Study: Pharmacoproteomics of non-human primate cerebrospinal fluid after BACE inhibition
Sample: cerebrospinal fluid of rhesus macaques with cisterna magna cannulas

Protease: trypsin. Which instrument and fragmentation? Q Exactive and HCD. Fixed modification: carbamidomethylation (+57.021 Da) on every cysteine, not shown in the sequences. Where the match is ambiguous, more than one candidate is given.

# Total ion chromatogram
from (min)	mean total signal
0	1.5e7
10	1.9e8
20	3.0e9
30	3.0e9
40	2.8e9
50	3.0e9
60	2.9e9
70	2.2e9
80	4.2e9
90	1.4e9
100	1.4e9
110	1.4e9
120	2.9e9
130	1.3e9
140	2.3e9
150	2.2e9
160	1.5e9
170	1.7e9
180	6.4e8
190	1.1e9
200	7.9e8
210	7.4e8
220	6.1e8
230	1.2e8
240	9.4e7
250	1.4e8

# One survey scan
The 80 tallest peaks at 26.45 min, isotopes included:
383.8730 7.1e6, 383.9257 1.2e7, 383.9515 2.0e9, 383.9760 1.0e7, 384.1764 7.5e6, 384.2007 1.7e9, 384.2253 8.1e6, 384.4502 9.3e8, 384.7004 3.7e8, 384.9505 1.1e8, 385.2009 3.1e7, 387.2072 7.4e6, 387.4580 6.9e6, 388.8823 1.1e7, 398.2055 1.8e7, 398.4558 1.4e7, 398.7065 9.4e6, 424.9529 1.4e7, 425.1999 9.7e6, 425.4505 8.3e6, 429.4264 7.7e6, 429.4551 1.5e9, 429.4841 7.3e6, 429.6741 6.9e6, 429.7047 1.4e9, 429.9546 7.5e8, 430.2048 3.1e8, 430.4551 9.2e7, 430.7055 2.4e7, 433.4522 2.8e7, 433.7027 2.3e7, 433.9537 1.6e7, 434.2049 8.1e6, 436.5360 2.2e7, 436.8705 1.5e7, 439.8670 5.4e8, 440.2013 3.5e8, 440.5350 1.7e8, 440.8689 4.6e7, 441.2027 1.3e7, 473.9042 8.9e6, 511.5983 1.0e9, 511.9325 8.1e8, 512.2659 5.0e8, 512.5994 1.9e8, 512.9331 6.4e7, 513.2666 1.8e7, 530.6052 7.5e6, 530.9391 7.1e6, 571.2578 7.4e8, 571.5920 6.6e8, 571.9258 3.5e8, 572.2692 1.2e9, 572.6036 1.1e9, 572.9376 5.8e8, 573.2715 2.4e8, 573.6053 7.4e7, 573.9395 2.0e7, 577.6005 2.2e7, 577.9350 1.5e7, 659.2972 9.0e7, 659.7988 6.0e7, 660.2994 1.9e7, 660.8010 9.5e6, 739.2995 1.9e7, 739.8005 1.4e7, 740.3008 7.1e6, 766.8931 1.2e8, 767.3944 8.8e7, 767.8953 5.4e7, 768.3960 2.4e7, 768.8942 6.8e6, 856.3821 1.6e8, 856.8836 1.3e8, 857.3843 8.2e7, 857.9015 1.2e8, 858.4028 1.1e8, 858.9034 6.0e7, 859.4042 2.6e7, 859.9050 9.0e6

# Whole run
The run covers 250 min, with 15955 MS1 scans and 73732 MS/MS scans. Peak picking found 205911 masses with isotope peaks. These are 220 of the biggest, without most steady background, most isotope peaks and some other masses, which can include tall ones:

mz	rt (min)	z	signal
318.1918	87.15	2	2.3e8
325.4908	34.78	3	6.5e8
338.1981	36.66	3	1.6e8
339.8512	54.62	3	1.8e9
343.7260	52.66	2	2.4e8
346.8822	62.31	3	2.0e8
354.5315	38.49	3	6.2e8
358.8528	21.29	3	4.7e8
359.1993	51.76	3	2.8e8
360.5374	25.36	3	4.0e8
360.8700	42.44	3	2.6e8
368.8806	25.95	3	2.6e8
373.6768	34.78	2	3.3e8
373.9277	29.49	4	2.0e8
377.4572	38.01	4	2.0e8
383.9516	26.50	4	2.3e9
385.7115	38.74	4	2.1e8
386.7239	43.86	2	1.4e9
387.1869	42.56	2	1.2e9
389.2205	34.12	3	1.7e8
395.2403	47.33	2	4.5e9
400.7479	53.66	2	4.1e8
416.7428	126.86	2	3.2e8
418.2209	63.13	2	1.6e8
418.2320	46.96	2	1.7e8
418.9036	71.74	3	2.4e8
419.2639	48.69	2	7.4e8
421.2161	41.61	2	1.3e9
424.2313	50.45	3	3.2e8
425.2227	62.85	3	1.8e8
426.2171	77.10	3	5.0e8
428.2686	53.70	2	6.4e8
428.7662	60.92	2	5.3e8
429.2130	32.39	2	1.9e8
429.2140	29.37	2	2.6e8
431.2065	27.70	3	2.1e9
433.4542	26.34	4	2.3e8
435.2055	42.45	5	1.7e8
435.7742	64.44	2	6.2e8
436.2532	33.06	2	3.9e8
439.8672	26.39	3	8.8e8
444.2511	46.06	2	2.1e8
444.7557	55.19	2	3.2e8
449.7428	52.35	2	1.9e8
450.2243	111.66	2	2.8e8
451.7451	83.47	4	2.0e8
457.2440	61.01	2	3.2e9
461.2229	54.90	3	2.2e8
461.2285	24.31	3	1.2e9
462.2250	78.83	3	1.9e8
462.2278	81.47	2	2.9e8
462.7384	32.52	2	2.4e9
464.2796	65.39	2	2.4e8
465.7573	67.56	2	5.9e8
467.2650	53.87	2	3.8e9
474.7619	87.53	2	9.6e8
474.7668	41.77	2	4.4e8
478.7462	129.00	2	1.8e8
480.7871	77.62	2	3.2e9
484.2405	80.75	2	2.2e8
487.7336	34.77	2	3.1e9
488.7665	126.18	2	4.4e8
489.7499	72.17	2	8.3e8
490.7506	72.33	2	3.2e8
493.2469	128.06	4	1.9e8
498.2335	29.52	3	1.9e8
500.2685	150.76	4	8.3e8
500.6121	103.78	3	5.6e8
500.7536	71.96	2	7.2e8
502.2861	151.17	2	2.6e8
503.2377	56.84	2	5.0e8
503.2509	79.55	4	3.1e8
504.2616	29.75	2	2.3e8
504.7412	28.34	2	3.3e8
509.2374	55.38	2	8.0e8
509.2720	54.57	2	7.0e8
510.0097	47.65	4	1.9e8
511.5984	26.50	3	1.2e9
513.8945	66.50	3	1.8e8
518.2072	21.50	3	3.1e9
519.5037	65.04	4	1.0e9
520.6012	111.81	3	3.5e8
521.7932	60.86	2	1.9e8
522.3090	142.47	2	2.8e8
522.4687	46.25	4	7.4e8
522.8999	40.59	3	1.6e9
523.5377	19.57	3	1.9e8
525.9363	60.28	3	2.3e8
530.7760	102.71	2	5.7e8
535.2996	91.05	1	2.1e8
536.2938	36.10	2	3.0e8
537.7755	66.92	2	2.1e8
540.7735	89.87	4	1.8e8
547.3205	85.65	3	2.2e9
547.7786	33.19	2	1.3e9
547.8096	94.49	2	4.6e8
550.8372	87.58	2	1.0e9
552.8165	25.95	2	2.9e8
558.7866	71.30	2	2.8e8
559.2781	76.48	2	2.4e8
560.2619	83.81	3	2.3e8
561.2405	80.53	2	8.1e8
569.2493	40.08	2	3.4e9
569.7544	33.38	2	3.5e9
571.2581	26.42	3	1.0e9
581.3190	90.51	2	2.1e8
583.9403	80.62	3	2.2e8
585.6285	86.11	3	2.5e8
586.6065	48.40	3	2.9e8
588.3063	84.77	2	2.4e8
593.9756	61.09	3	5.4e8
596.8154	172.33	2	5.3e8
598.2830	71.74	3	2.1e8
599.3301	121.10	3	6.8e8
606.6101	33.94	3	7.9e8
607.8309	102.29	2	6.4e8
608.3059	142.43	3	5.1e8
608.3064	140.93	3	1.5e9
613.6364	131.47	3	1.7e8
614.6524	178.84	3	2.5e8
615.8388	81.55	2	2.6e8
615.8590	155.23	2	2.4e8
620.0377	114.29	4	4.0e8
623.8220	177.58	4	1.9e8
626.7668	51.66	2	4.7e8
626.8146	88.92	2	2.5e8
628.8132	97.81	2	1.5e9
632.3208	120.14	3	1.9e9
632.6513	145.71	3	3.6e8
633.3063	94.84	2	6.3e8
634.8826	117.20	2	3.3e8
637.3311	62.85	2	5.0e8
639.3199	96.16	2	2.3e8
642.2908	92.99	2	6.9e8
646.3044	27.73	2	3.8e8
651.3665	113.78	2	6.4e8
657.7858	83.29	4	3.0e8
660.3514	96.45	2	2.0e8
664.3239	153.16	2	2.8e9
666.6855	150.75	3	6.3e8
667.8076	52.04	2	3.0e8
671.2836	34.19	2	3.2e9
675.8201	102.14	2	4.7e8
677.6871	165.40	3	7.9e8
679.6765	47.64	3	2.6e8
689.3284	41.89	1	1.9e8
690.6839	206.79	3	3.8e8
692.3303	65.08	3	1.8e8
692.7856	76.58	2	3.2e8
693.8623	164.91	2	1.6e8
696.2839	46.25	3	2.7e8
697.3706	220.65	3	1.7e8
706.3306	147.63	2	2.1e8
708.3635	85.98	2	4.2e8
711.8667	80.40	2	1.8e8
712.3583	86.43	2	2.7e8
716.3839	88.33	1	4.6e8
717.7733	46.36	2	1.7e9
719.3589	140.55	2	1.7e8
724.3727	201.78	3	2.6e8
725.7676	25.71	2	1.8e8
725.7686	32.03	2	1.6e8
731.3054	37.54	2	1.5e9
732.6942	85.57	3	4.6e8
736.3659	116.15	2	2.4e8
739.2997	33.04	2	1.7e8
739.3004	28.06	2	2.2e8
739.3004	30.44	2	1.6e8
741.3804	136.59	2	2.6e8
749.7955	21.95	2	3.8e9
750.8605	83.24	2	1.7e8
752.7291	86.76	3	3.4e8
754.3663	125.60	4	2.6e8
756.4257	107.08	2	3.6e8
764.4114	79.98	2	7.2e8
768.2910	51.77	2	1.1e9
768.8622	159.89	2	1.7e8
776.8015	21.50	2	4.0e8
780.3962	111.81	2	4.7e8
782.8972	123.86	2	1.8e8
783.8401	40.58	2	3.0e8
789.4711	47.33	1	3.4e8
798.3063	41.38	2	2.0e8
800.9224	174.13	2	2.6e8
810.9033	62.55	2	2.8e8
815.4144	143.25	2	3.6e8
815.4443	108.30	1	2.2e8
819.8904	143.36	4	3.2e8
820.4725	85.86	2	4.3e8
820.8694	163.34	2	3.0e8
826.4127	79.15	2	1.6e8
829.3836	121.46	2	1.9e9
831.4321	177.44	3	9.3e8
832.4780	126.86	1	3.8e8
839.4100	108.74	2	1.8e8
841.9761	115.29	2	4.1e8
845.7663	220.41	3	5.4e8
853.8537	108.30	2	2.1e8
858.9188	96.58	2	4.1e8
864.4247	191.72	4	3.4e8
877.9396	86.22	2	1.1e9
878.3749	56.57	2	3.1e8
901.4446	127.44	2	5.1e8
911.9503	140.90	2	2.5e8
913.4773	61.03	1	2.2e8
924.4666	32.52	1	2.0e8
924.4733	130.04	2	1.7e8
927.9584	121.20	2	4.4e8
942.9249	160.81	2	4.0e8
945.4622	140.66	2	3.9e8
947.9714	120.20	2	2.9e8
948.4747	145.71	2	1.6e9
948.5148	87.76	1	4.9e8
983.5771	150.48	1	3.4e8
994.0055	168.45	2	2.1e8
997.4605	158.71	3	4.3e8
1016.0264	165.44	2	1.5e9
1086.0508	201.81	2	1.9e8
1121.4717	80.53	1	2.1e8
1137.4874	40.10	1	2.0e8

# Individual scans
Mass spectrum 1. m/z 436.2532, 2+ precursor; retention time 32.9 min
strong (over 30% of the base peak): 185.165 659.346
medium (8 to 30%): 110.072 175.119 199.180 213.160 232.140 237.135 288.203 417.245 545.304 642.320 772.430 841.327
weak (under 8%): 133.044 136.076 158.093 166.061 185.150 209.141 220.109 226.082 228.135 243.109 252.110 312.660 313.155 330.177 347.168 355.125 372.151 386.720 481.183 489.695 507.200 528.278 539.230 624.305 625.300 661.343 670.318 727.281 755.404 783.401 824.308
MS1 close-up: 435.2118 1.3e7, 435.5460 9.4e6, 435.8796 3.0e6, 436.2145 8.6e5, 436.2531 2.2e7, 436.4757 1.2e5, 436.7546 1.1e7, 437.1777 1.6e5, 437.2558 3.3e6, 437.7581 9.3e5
Top hit: VLNQELR
Confidence in the match: 0.99
Protein: Apolipoprotein D (APOD, F7FST1)
Fragment annotation:
y5 659.346
a2 185.165
y6 772.430
b2 213.160
y5-17 642.320
y2 288.203
y4 545.304
y1 175.119
y3 417.245
int NQE 372.151
int NQ 243.109
int LN 228.135
y6-17 755.404
y1-17 158.093
y4-17 528.278
y5^2 330.177
y6^2 386.720
Probably co-isolated: LIVHNGYCDGR/3 at m/z 435.21, with y2 232.140, y3 347.168, y4 507.200, y6 727.281, y7 841.327

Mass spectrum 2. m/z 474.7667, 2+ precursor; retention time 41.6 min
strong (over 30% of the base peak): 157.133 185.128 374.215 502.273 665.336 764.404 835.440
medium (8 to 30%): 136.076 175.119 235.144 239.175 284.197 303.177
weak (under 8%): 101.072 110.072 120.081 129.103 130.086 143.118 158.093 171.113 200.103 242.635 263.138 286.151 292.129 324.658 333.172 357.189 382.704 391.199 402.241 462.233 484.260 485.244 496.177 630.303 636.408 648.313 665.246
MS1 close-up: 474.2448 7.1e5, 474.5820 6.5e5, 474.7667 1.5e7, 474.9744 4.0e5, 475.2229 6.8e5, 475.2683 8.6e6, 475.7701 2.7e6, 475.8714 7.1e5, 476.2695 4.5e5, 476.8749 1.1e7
Top hit: LAVYQAGAR
Confidence in the match: 0.99
Protein: Apolipoprotein E (APOE, I2CYL7)
Fragment annotation:
b2 185.128
y6 665.336
y7 764.404
y5 502.273
a2 157.133
y4 374.215
y8 835.440
immonium Y 136.076
int VY-28 235.144
b3 284.197
y3 303.177
y1 175.119
int VY 263.138
y5-17 485.244
int AV-28 143.118
int YQ 292.129
y6^2 333.172
y4-17 357.189
y6-17 648.313
int AV 171.113
int VYQ 391.199
immonium Q 101.072
y7^2 382.704
y1-17 158.093
y6-17^2 324.658
y3-17 286.151
int AVYQ 462.233
int QA 200.103

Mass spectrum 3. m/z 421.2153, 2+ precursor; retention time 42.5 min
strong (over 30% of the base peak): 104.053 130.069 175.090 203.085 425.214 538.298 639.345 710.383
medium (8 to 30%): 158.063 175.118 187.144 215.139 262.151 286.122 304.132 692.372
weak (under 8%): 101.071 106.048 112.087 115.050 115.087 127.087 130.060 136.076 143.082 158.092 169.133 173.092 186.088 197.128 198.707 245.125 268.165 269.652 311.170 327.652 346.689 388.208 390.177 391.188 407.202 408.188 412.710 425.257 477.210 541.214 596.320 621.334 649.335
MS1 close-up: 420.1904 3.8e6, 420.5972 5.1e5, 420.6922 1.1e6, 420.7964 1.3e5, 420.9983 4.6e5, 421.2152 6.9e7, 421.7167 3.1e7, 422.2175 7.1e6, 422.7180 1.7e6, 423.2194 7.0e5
Top hit: MATLYSR
Confidence in the match: 0.99
Protein: Prostaglandin-H2 D-isomerase (PTGDS, F7EEW0)
Fragment annotation:
y5 639.345
immonium M 104.053
a2 175.090
y3 425.214
y6 710.383
y4 538.298
b2 203.085
y6-18 692.372
int TL-28 187.144
y1 175.118
y2 262.151
b3 304.132
b3-18 286.122
int TL 215.139
y6-18^2 346.689
y2-17 245.125
immonium Y 136.076
y3-17 408.188
y5-18 621.334
int TL-18 197.128
int AT 173.092
y5-18^2 311.170
immonium R-17 112.087
y4^2 269.652
y3-18 407.202
y1-17 158.092

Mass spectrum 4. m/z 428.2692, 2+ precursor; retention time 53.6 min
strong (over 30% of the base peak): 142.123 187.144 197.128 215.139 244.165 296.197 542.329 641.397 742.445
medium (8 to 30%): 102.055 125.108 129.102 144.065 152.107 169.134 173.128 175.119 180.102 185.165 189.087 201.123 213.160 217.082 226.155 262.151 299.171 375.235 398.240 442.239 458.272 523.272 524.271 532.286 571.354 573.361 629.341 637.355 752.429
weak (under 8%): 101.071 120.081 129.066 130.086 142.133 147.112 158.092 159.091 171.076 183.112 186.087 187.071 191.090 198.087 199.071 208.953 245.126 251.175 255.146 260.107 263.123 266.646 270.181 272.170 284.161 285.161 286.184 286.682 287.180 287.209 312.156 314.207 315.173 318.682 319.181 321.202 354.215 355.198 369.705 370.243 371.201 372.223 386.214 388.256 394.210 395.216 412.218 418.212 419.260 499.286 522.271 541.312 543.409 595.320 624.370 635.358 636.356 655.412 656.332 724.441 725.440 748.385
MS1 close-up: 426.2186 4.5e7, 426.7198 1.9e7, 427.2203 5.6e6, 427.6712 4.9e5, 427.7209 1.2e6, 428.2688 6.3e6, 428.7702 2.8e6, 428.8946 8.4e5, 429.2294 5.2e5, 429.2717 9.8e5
Top hit: LTVLGQPK
Confidence in the match: 0.99
Protein: Ig-like domain-containing protein (F7DKI0)
Fragment annotation:
y2 244.165
y6 641.397
a2 187.144
y5 542.329
b2 215.139
y7 742.445
b2-18 197.128
b3-18 296.197
int TV-28 173.128
int VL 213.160
int VL-28 185.165
y2-18 226.155
int TV 201.123
int VLGQ 398.240
y1-18 129.102
int LGQ 299.171
b3 314.207
y3-17 355.198
immonium Q 101.071
y1 147.112
int GQ 186.087
y3-18 354.215
int TV-18 183.112
y4-17 412.218
y6^2 321.202
prec-18^2 419.260
y3 372.223
int VLG 270.181
y6-17 624.370
int GQ-28 158.092
y1-17 130.086
y7-18 724.441

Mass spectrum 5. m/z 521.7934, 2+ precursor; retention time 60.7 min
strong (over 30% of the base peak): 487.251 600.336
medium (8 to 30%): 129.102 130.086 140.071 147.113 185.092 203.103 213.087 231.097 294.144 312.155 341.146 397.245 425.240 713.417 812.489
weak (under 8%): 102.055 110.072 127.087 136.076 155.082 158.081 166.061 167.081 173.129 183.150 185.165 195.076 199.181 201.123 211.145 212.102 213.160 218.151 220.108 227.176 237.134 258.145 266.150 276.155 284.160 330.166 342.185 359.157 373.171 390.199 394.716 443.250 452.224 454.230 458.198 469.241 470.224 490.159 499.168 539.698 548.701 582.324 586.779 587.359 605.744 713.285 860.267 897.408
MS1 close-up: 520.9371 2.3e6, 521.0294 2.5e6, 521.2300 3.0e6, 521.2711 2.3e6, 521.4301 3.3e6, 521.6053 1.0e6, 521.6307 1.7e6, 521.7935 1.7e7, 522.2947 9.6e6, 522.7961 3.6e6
Top hit: ETVIIPNEK
Confidence in the match: 0.99
Protein: Mimecan (OGN, I0FLI0)
Fragment annotation:
y4 487.251
y5 600.336
y6 713.417
b2-18 213.087
b3-18 312.155
b4-18 425.240
y1-18 129.102
b2 231.097
a2 203.103
y1-17 130.086
y1 147.113
y7 812.489
int PNE 341.146
int VI-28 185.165
a1 102.055
int VI 213.160
b3 330.166
y3 390.199
int TV-28 173.129
int II-28 199.181
int PN 212.102
y4-17 470.224
y2 276.155
y2-18 258.145
y5-18 582.324
y4-18 469.241
int TV 201.123
int IPNE 454.230
b4 443.250
int IP 211.145
int II 227.176
y3-17 373.171
int IP-28 183.150

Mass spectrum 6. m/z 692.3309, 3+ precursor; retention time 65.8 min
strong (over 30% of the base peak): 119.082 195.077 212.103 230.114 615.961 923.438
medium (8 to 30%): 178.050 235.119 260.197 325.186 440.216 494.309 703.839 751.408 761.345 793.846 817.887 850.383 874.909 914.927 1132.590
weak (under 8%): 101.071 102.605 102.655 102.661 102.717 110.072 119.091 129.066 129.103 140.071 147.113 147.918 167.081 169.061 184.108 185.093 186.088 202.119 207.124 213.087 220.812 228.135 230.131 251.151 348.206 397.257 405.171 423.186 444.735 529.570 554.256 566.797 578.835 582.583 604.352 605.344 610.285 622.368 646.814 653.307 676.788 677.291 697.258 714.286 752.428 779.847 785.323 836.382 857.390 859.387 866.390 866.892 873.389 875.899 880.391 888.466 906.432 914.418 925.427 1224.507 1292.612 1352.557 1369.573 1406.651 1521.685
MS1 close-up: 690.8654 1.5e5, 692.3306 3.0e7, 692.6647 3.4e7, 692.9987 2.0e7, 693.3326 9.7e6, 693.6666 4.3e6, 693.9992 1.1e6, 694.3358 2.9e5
Top hit: TQPNLDNCPFHEQPHLK
Confidence in the match: 0.99
Protein: Cystatin-C (CST3, O19092)
Fragment annotation:
y15^2 923.438
b2 230.114
b2-18 212.103
y15^3 615.961
y4 494.309
y9 1132.590
int PNLD 440.216
y14^2 874.909
y12^2 761.345
y15-17^2 914.927
y11^2 703.839
y13^2 817.887
int PH 235.119
y2 260.197
int PNL 325.186
y6 751.408
a2 202.119
y7 888.466
y11 1406.651
int PH-28 207.124
y1 147.113
int PNLDNC 714.286
y9^2 566.797
immonium H 110.072
b2-17 213.087
y1-18 129.103
y10 1292.612
immonium Q 101.071
y5-17 605.344
y5 622.368
int PNLDN 554.256
y3 397.257
y10^2 646.814
y7^2 444.735
y12 1521.685
y14-17^2 866.390
int HL 251.151
int NL 228.135

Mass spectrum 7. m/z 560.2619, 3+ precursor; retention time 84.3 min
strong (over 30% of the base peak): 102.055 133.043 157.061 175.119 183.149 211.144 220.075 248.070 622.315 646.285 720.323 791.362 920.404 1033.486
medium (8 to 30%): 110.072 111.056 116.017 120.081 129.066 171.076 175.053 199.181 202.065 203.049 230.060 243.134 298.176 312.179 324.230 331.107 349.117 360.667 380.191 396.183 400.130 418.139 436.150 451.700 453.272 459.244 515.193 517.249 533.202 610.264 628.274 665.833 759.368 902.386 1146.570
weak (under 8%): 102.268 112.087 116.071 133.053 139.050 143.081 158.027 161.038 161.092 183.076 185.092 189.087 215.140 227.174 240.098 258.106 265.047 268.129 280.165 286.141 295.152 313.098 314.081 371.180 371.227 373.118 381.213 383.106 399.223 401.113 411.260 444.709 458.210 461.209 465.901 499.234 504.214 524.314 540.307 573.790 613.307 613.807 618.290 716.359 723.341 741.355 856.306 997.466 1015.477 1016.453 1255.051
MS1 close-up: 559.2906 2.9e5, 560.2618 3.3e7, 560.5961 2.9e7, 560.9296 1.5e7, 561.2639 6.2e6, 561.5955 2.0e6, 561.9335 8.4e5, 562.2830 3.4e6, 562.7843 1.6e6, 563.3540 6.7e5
Top hit: CSTSPLLEACTFHR
Confidence in the match: 0.99
Protein: Serotransferrin (TF, F7DHR8)
Fragment annotation:
y6 791.362
y7 920.404
y10^2 622.315
a1 133.043
y5 720.323
a2 220.075
y8 1033.486
int PL-28 183.149
y1 175.119
int PL 211.144
b2 248.070
immonium E 102.055
b6 646.285
y3 459.244
b4-18 418.139
y2 312.179
b3-18 331.107
int LE 243.134
b4 436.150
y8^2 517.249
b6-18 628.274
y11^2 665.833
int ST-18 171.076
y7-18^2 451.700
y6^2 396.183
b3 349.117
int PLLE 453.272
int PLL 324.230
y5^2 360.667
int SPL 298.176
b2-18 230.060
y7-18 902.386
b5 533.202
immonium F 120.081
immonium H 110.072
b7 759.368
y9 1146.570
int LL-28 199.181
b5-18 515.193
y12^2 716.359
int TSPL 399.223
a6 618.290
int TSP-18 268.129
int LL 227.174
y2-17 295.152
int LE-28 215.140
int SP 185.092
y9^2 573.790
y10-17^2 613.807
int ST-28 161.092
b7-18 741.355
int SPL-18 280.165
y8-17 1016.453
int SPLL 411.260
int TSP 286.141
immonium R-17 112.087
int ST 189.087
y8-18 1015.477
y10-18^2 613.307

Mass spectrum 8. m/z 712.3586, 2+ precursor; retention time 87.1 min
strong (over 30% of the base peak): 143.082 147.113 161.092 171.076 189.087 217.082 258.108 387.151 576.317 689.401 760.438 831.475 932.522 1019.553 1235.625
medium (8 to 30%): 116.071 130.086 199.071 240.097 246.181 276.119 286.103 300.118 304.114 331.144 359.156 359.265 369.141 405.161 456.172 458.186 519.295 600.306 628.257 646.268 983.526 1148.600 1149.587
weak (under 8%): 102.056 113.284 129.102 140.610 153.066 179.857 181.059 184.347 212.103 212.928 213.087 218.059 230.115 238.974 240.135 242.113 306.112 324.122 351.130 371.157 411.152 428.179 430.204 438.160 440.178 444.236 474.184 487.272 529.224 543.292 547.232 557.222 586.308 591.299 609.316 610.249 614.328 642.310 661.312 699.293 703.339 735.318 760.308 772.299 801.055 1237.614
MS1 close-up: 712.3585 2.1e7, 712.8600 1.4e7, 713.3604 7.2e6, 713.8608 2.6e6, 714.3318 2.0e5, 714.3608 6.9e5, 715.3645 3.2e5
Top hit: STSESTAALGCLVK
Confidence in the match: 0.99
Protein: IGHG1*03 (IGHG1, A0AA48P936)
Fragment annotation:
y5 576.317
y10 1019.553
y7 760.438
b2 189.087
y8 831.475
y6 689.401
y9 932.522
b3-18 258.108
b2-18 171.076
a2 161.092
int SE 217.082
y1 147.113
b4-18 387.151
y12 1235.625
int AA 143.082
int SE-18 199.071
int SES 304.114
y2 246.181
y11 1148.600
y4 519.295
y1-17 130.086
b4 405.161
int LGC 331.144
y3 359.265
int SES-18 286.103
b3 276.119
b7-18 646.268
y12-18^2 609.316
y1-18 129.102
immonium E 102.056
b8 735.318
int GC 218.059
b5-18 474.184

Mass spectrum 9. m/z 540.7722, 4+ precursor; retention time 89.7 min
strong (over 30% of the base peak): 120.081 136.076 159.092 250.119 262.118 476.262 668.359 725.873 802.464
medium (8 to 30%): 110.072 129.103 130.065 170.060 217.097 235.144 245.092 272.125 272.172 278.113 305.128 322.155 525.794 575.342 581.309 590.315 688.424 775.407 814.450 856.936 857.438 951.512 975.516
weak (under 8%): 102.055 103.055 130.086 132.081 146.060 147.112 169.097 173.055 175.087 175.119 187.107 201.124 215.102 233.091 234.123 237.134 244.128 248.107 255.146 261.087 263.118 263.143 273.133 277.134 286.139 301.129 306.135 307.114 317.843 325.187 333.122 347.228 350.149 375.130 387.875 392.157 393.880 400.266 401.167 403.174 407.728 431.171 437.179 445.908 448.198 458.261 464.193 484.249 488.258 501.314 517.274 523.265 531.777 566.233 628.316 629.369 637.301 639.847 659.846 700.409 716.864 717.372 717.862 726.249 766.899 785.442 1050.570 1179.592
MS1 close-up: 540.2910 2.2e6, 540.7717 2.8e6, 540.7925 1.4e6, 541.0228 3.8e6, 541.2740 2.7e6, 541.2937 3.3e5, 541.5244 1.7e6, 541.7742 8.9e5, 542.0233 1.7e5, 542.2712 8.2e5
Top hit: FNWYVDGVEVHNAQTKPR
Confidence in the match: 0.99
Protein: Ig-like domain-containing protein (F7HL06)
Fragment annotation:
immonium F 120.081
y13^2 725.873
immonium Y 136.076
immonium W 159.092
b2 262.118
y8^2 476.262
y12^2 668.359
y14^2 775.407
y10^2 590.315
int WY-28 322.155
b2-17 245.092
y9^2 525.794
y7 814.450
y2 272.172
y8 951.512
y15^2 iso1 857.438
immonium H 110.072
y15^2 856.936
y10-18^2 581.309
int VDG 272.125
int WY 350.149
y6 700.409
a2 234.123
b3 448.198
int NW-28 273.133
y4 501.314
y13-18^2 iso1 717.372
int NW 301.129
int DGVE 401.167
y14^3 517.274
y13-18^2 716.864
b3-17 431.171
y11^2 639.847
y13^3 484.249
y14-17^2 766.899
int VD 215.102
y7^2 407.728
y5 629.369
int VH 237.134
int VD-28 187.107
y9 1050.570
y1 175.119
y3 400.266
y12^3 445.908
y12-17^2 659.846
y8^3 317.843
immonium E 102.055
int NWY 464.193
int GVE 286.139
y10^3 393.880
y2-17 255.146
int DG 173.055
Probably co-isolated: NYNLVESLK/2 at m/z 540.29, with y1 147.112, b2 278.113, y3 347.228, b3 392.157, y5 575.342, y6 688.424, y7 802.464

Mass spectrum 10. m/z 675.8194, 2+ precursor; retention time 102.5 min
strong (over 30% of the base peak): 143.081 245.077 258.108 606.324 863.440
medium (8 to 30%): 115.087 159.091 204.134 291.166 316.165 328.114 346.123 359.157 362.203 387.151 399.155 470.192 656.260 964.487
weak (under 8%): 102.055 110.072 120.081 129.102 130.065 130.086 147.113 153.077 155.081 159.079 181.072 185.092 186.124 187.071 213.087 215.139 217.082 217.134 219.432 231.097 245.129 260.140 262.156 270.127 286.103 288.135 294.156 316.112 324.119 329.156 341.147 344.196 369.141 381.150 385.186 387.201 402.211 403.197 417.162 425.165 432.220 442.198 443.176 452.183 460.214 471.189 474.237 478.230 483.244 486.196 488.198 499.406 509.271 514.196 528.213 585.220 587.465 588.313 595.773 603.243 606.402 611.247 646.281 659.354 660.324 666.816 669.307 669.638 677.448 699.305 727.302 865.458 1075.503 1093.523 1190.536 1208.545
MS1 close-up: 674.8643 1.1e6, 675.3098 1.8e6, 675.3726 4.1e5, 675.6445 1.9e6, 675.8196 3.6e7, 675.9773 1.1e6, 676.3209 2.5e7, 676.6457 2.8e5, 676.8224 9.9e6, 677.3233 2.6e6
Top hit: AADETWAPFASGK
Confidence in the match: 0.99
Protein: Transthyretin (TTR, A0A5F8AU90)
Fragment annotation:
y6 606.324
y8 863.440
b3 258.108
int DE 245.077
b2 143.081
y9 964.487
a2 115.087
y3 291.166
y4 362.203
int DET 346.123
int DET-18 328.114
a4 359.157
b5-18 470.192
y2 204.134
b6-18 656.260
immonium W 159.091
b4 387.151
int APF 316.165
b5 488.198
int ADE 316.112
int AD 187.071
int DE-28 217.082
y2-18 186.124
y11 1208.545
y6-18 588.313
y1 147.113
int PFAS 403.197
y10 1093.523
y1-18 129.102
y9-17^2 474.237
int ET-18 213.087
y5 509.271
int ADET 417.162
int ET 231.097
y7-18 659.354
y11-18^2 595.773
b7-18 727.302
int APFA 387.201
prec-18^2 666.816
int PF 245.129
b4-18 369.141
int TW 288.135
y8^2 432.220
y1-17 130.086
immonium F 120.081
y11-18 1190.536
int TW-28 260.140
y4-18 344.196
int PF-28 217.134
immonium E 102.055

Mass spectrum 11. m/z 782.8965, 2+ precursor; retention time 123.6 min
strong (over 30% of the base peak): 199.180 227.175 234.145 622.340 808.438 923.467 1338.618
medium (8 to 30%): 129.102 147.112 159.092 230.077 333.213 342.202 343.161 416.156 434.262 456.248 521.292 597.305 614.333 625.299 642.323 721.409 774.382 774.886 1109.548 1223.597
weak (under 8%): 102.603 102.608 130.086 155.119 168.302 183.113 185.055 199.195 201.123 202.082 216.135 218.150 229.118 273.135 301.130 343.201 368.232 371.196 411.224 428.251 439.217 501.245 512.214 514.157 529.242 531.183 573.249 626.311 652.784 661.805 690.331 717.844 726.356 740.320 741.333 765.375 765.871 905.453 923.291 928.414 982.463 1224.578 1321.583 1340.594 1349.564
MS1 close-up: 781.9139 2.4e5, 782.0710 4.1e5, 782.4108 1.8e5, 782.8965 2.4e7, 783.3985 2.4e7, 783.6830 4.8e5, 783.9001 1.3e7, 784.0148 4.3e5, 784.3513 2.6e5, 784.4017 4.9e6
Top hit: LLDNWDSVTSTVSK
Confidence in the match: 0.99
Protein: Apolipoprotein A-I (APOA1, F7FQM7)
Fragment annotation:
a2 199.180
y9 923.467
b2 227.175
y8 808.438
y6 622.340
y2 234.145
y12 1338.618
y10 1109.548
y5 521.292
immonium W 159.092
prec-17^2 iso1 774.886
b3 342.202
prec-17^2 774.382
b4 456.248
y7 721.409
y1 147.112
y4 434.262
y11 1223.597
y3 333.213
a5 614.333
int DN 230.077
y1-18 129.102
int LDN 343.161
int DNW 416.156
b5 642.323
b5-17 625.299
int NW-28 273.135
y2-18 216.135
b6-17 740.320
int NW 301.130
int LDNW 529.242
int VT-18 183.113
int DN-28 202.082
y12-17 1321.583
y1-17 130.086
int LD 229.118
y9-18 905.453
b4-17 439.217
y13-17^2 717.844
int DNWD 531.183
y13^2 726.356
a4 428.251
int VT 201.123

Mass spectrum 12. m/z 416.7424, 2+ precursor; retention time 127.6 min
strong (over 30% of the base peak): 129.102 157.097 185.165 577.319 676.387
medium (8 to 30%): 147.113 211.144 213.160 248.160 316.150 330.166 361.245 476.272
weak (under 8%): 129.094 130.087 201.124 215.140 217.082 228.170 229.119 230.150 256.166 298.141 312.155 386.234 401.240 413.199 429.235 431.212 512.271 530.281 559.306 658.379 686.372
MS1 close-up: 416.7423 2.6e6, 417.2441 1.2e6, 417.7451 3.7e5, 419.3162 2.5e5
Top hit: [Carbamyl]-LVTDLTK
Confidence in the match: 0.85
Protein: Albumin (ALB, Q28522)
Fragment annotation:
a1 129.102
y5 577.319
b1 157.097
y6 676.387
y2 248.160
y3 361.245
y4 476.272
y1 147.113
int TDL 330.166
int VTD 316.150
y6-18 658.379
int TDLT 431.212
y2-18 230.150
y1-17 130.087
int TD 217.082
b2 256.166
y5-18 559.306
int VTD-18 298.141
int VT 201.124
b6 686.372
int LT 215.140
int VTDL 429.235
int TDL-18 312.155
a2 228.170
int DL 229.119

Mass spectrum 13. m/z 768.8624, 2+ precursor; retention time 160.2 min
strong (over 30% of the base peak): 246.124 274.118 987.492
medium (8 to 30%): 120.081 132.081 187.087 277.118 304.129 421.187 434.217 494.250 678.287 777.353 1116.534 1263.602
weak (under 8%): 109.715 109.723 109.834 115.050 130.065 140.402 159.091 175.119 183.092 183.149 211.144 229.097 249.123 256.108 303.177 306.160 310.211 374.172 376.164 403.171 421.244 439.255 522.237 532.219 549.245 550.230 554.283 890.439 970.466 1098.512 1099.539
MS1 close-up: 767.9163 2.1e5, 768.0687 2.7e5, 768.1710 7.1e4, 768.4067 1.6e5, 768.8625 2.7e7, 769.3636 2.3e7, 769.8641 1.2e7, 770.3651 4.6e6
Top hit: SWFEPLVEDMQR
Confidence in the match: 0.99
Protein: Apolipoprotein E (APOE, Q28502)
Fragment annotation:
b2 274.118
y8 987.492
a2 246.124
immonium F 120.081
y10 1263.602
int FE 277.118
y8^2 494.250
b3 421.187
y9 1116.534
y5 678.287
y6 777.353
y3 434.217
y4 549.245
int PL 211.144
y7 890.439
b4 550.230
int PL-28 183.149
int FE-28 249.123
y1 175.119
a4 522.237
immonium W 159.091
y2 303.177
int FEP 374.172
b3-18 403.171
int PLV 310.211
b8-18 970.466
b4-18 532.219
int PLVED 554.283
int EPLV 439.255
b2-18 256.108

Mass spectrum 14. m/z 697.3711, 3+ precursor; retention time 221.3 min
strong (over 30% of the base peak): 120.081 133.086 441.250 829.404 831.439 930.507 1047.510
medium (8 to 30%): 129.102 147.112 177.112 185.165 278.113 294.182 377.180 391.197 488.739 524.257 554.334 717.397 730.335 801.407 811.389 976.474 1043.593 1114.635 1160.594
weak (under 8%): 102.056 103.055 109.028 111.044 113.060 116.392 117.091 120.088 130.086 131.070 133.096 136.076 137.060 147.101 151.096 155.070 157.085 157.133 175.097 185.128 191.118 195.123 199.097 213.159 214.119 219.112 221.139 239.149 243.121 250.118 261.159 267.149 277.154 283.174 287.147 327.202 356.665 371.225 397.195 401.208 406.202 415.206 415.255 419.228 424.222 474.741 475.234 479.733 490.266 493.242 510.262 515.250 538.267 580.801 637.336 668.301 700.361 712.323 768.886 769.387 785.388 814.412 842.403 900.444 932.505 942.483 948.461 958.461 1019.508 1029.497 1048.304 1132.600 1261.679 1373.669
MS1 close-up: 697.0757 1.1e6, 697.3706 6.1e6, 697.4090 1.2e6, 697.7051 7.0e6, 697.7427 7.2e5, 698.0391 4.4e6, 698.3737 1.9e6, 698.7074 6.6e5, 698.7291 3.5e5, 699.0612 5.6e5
Top hit: ELDRDTVFALVNYIFFK
Confidence in the match: 0.99
Protein: Alpha-1-antitrypsin (SERPINA1, F6U0C8)
Fragment annotation:
immonium F 120.081
y6 831.439
b9 1047.510
b7 829.404
y7 930.507
y3 441.250
y2 294.182
b10 1160.594
b8 976.474
int NYI 391.197
y8 1043.593
y5 717.397
y4 554.334
y1 147.112
b6 730.335
b7-18 811.389
int LV-28 185.165
int NY 278.113
y9 1114.635
b9^2 524.257
int VNY 377.180
b8^2 488.739
y1-18 129.102
a7 801.407
int FA 219.112
b6-18 712.323
int VN 214.119
int FA-28 191.118
b9-18^2 515.250
int LVN 327.202
y1-17 130.086
immonium Y 136.076
a9 1019.508
int AL-28 157.133
b9-18 1029.497
int NY-28 250.118
int NYIF 538.267
int AL 185.128
b8-18^2 479.733
a10 1132.600
b10^2 580.801
int LV 213.159
y6-17 814.412
int LVNY 490.266
a1 102.056
b13^2 iso1 769.387
b13^2 768.886
b8-18 958.461
y3-17 424.222
int TVFA 419.228
int IF 261.159
b7-18^2 406.202
y2-17 277.154
b7^2 415.206
b6-18^2 356.665

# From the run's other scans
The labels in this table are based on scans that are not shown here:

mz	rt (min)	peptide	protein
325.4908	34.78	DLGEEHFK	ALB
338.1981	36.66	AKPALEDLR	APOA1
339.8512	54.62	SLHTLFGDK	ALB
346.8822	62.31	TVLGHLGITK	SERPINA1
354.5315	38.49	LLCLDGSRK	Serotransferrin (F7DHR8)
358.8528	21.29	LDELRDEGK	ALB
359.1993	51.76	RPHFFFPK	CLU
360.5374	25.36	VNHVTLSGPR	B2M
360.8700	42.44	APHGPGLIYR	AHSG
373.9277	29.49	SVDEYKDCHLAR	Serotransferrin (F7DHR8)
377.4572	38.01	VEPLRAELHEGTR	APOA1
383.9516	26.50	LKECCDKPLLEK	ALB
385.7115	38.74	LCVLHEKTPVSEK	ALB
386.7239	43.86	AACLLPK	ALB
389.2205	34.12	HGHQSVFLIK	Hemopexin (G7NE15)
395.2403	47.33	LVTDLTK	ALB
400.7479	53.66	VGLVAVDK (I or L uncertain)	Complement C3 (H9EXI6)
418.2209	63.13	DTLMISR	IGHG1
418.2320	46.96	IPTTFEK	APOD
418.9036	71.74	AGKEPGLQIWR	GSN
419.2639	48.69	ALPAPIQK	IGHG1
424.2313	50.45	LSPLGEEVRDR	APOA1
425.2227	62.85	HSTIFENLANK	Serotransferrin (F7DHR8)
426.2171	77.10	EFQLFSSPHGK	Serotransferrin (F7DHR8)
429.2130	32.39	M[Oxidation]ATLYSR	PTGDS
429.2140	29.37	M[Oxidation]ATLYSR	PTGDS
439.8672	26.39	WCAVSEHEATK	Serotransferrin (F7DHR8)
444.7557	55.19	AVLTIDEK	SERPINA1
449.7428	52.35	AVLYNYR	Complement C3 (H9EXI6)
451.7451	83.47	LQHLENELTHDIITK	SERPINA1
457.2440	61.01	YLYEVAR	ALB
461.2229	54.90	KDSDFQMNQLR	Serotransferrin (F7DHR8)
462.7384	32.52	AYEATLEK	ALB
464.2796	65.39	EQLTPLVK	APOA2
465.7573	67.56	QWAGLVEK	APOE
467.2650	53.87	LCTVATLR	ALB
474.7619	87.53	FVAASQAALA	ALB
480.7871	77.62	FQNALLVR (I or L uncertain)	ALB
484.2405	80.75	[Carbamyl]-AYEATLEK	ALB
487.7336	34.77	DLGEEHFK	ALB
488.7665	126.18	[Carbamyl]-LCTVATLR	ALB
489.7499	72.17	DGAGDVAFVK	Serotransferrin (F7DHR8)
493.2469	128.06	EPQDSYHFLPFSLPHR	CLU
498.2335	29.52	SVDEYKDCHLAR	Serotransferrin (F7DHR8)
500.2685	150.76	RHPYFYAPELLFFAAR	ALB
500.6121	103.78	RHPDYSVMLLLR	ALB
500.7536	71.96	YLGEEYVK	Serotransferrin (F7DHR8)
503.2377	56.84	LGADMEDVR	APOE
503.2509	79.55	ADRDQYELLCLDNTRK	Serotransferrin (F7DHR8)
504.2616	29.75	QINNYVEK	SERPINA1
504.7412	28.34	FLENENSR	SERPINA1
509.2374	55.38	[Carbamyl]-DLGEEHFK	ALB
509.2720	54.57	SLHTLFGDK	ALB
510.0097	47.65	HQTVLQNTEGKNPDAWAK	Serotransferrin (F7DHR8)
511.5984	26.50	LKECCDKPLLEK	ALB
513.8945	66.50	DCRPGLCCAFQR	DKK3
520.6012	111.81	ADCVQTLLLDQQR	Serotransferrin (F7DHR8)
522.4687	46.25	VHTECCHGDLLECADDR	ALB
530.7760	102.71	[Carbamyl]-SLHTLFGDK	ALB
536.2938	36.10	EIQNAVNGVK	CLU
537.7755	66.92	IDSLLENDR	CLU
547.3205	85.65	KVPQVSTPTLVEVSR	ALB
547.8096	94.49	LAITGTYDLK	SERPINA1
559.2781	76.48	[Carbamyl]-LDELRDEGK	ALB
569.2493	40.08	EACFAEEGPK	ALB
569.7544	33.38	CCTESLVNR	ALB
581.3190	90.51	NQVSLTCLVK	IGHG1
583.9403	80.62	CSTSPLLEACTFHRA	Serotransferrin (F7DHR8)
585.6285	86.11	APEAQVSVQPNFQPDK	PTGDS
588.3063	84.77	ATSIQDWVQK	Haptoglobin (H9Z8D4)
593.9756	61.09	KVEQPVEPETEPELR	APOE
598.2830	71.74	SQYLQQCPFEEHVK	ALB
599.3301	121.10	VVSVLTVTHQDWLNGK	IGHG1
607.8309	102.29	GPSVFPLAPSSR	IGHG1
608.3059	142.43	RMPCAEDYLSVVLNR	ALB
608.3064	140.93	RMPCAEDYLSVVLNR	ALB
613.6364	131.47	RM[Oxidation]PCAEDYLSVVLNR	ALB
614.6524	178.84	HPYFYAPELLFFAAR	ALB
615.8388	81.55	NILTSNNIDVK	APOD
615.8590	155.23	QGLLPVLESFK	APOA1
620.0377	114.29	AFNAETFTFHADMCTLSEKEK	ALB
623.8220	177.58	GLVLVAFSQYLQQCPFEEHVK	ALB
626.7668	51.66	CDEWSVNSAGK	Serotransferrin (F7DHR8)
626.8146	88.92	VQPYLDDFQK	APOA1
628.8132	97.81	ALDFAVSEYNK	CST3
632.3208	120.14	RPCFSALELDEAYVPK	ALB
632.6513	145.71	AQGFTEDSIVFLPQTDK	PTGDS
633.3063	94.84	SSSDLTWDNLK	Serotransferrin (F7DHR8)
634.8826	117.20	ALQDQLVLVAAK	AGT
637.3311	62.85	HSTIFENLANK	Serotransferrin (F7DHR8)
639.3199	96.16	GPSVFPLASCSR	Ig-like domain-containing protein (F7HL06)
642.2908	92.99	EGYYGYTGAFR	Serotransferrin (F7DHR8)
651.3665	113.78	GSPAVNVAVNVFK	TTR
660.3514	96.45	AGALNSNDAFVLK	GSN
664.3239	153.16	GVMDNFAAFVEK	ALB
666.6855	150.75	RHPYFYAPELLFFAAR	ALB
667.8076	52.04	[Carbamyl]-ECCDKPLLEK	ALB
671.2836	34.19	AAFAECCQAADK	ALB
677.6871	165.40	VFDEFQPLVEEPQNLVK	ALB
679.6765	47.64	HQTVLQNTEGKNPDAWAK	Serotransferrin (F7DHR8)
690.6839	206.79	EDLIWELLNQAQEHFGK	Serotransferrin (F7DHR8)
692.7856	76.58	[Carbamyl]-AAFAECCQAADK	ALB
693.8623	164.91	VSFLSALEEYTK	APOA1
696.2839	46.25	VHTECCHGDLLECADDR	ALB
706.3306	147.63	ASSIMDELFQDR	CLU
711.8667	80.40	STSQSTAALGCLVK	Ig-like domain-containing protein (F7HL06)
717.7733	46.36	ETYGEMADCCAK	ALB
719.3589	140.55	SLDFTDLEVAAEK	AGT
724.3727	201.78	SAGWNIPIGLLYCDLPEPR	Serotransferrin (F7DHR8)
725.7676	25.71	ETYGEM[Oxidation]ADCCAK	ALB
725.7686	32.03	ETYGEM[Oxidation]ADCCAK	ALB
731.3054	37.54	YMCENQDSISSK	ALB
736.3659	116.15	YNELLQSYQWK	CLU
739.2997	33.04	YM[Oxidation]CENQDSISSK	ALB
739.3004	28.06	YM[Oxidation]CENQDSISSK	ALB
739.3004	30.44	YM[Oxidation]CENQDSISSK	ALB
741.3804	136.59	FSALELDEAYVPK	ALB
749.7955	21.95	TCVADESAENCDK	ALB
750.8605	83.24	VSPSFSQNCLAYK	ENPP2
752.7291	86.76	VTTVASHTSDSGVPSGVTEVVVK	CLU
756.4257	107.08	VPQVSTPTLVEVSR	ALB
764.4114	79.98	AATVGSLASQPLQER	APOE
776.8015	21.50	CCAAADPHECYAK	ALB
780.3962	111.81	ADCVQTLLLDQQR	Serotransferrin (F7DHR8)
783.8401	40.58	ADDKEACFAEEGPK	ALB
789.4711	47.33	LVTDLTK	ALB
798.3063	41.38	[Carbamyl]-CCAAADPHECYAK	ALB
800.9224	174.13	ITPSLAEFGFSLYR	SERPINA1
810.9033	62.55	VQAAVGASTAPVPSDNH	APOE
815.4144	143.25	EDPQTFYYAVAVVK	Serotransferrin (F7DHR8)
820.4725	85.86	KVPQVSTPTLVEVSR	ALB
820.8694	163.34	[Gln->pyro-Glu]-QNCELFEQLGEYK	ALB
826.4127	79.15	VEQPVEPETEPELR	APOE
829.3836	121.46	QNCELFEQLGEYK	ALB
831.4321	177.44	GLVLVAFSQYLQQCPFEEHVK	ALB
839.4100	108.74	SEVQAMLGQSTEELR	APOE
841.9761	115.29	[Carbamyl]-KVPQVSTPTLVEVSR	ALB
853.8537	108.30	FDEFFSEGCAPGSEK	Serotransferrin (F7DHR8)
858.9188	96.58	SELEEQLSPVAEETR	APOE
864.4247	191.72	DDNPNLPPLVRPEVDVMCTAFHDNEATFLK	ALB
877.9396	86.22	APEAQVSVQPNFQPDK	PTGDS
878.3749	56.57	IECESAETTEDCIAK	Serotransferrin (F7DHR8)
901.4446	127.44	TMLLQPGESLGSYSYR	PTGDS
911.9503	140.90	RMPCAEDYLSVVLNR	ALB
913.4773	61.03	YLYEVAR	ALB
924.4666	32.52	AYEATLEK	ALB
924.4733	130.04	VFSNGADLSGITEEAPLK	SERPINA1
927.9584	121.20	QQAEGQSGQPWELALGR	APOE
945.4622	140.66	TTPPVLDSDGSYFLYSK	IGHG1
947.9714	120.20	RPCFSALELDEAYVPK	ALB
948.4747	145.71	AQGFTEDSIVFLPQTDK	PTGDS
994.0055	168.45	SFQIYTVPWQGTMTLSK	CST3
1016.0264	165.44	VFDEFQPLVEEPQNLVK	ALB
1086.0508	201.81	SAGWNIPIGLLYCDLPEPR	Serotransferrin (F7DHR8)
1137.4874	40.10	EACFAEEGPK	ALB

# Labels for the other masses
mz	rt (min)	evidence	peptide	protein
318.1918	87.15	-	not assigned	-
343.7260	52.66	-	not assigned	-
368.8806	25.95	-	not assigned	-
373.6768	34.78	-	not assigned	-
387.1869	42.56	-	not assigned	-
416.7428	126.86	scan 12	[Carbamyl]-LVTDLTK	ALB
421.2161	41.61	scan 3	MATLYSR	PTGDS
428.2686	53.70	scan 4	LTVLGQPK	Ig-like domain-containing protein (F7DKI0)
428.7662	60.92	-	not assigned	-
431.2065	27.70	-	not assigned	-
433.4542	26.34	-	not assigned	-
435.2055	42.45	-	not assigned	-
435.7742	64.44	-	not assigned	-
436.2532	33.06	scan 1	VLNQELR	APOD
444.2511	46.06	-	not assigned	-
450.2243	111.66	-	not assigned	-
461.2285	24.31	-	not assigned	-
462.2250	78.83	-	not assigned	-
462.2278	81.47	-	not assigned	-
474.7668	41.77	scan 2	LAVYQAGAR	APOE
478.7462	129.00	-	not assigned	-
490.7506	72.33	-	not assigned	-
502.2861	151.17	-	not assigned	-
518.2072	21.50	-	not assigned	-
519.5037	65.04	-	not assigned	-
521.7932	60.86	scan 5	ETVIIPNEK	OGN
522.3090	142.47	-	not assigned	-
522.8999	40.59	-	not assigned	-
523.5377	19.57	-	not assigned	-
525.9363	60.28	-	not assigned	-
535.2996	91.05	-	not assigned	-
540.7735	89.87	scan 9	FNWYVDGVEVHNAQTKPR	Ig-like domain-containing protein (F7HL06)
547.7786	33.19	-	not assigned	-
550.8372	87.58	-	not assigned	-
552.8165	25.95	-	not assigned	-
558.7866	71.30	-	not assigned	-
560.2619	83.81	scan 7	CSTSPLLEACTFHR	Serotransferrin (F7DHR8)
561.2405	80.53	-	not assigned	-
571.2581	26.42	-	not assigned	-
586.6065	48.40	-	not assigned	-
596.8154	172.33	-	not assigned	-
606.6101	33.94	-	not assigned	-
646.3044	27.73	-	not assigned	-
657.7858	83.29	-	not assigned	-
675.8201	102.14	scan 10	AADETWAPFASGK	TTR
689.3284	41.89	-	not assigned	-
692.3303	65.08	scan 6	TQPNLDNCPFHEQPHLK	CST3
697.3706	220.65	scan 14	ELDRDTVFALVNYIFFK	SERPINA1
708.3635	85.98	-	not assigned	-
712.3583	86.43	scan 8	STSESTAALGCLVK	IGHG1
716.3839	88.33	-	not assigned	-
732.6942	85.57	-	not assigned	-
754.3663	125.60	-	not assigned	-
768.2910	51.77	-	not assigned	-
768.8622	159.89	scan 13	SWFEPLVEDMQR	APOE
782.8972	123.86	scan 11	LLDNWDSVTSTVSK	APOA1
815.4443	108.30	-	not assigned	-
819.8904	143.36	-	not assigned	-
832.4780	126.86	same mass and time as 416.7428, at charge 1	[Carbamyl]-LVTDLTK	ALB
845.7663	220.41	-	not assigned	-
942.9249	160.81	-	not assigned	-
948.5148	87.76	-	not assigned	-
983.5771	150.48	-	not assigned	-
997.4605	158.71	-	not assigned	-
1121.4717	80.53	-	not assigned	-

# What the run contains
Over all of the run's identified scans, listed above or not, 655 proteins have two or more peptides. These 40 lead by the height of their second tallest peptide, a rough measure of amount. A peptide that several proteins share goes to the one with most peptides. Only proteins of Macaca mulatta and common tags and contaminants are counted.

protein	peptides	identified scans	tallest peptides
Albumin (ALB, Q28522)	157	2448	4.5e9 3.8e9 3.8e9
Prostaglandin-H2 D-isomerase (PTGDS, F7EEW0)	26	290	1.6e9 1.3e9 1.1e9
Cystatin-C (CST3, O19092)	16	351	1.5e9 9.7e8 2.1e8
Serotransferrin (TF, F7DHR8)	76	570	8.8e8 8.3e8 7.2e8
Apolipoprotein E (APOE, Q28502)	38	295	7.9e8 7.2e8 5.9e8
IGHG1*03 (IGHG1, A0AA48P936)	27	184	7.4e8 6.8e8 6.4e8
Ig-like domain-containing protein (F7DKI0)	16	95	8.8e8 6.4e8 2.0e8
Transthyretin (TTR, A0A5F8AU90)	14	101	6.4e8 4.7e8 2.1e8
Beta-2-microglobulin (B2M, Q6V7J5)	8	30	4.0e8 3.8e8 3.5e7
Clusterin (CLU, A0A5F7ZJ02)	38	207	4.1e8 3.4e8 3.0e8
Alpha-1-antitrypsin (SERPINA1, F6U0C8)	36	389	4.6e8 3.3e8 3.2e8
Apolipoprotein D (APOD, F7FST1)	14	66	3.9e8 2.6e8 1.7e8
Apolipoprotein A-I (APOA1, F7FQM7)	36	146	3.2e8 2.5e8 2.4e8
Gelsolin (GSN, F7HP21)	46	145	2.4e8 2.0e8 1.5e8
Complement C3 (C3, H9EXI6)	126	541	4.1e8 1.9e8 1.4e8
Ig-like domain-containing protein (F7HL06)	16	46	2.3e8 1.8e8 1.8e8
Trypsin (P00761, Sus scrofa), a common contaminant	5	28	1.2e9 1.8e8 5.7e7
Angiotensinogen (AGT, G7MFR4)	31	207	3.3e8 1.7e8 1.2e8
Dickkopf-related protein 3 (DKK3, F6WNA0)	19	87	1.8e8 1.6e8 7.9e7
Haptoglobin (HP, H9Z8D4)	22	118	2.4e8 1.4e8 1.3e8
Secretogranin-1 (CHGB, A0A5F8A667)	42	102	1.1e8 1.1e8 1.0e8
Alpha-2-HS-glycoprotein (AHSG, F6WRS6)	11	57	2.6e8 1.1e8 1.1e8
Vitamin D-binding protein (GC, G7MT44)	30	91	1.2e8 1.0e8 9.9e7
Mimecan (OGN, I0FLI0)	20	58	1.9e8 1.0e8 8.7e7
Osteopontin isoform a (SPP1, F7F5M6)	21	44	1.1e8 9.5e7 3.6e7
Fibronectin (FN1, G7N8U7)	94	240	1.5e8 9.0e7 8.5e7
Superoxide dismutase [Cu-Zn] (SOD3, H9FYU6)	15	28	9.4e7 8.7e7 5.8e7
Prosaposin (EGK_19750, G7N278)	26	60	8.4e7 7.8e7 6.2e7
Apolipoprotein A-II (APOA2, P02653)	7	20	2.4e8 7.5e7 4.6e7
Hemopexin (EGK_06541, G7NE15)	20	93	1.7e8 7.3e7 6.8e7
Complement factor H (CFH, H9H3P6)	66	175	7.4e7 6.7e7 5.1e7
Complement C2 (C2, F6YJW2)	64	134	1.3e8 6.5e7 5.3e7
Plasma protease C1 inhibitor (SERPING1, F7F4G6)	18	91	1.1e8 6.5e7 5.9e7
Complement factor D (CFD, F6YBP7)	11	25	6.7e7 6.4e7 4.0e7
Insulin-like growth factor-binding protein 6 (IGFBP6, H9FTZ5)	9	17	6.1e7 6.1e7 1.0e7
Alpha-2-macroglobulin (A2M, I0FKF5)	73	208	8.4e7 6.0e7 5.8e7
Autotaxin (ENPP2, F7CJD6)	47	136	1.7e8 6.0e7 4.7e7
Complement C4-B preproprotein (C4B, H9YW54)	84	231	7.4e7 5.9e7 5.7e7
Ig-like domain-containing protein (EGK_11172, G7NP22)	18	52	1.1e8 5.9e7 3.7e7
Chromogranin-A (CHGA, H9FPA7)	21	35	7.9e7 5.8e7 4.7e7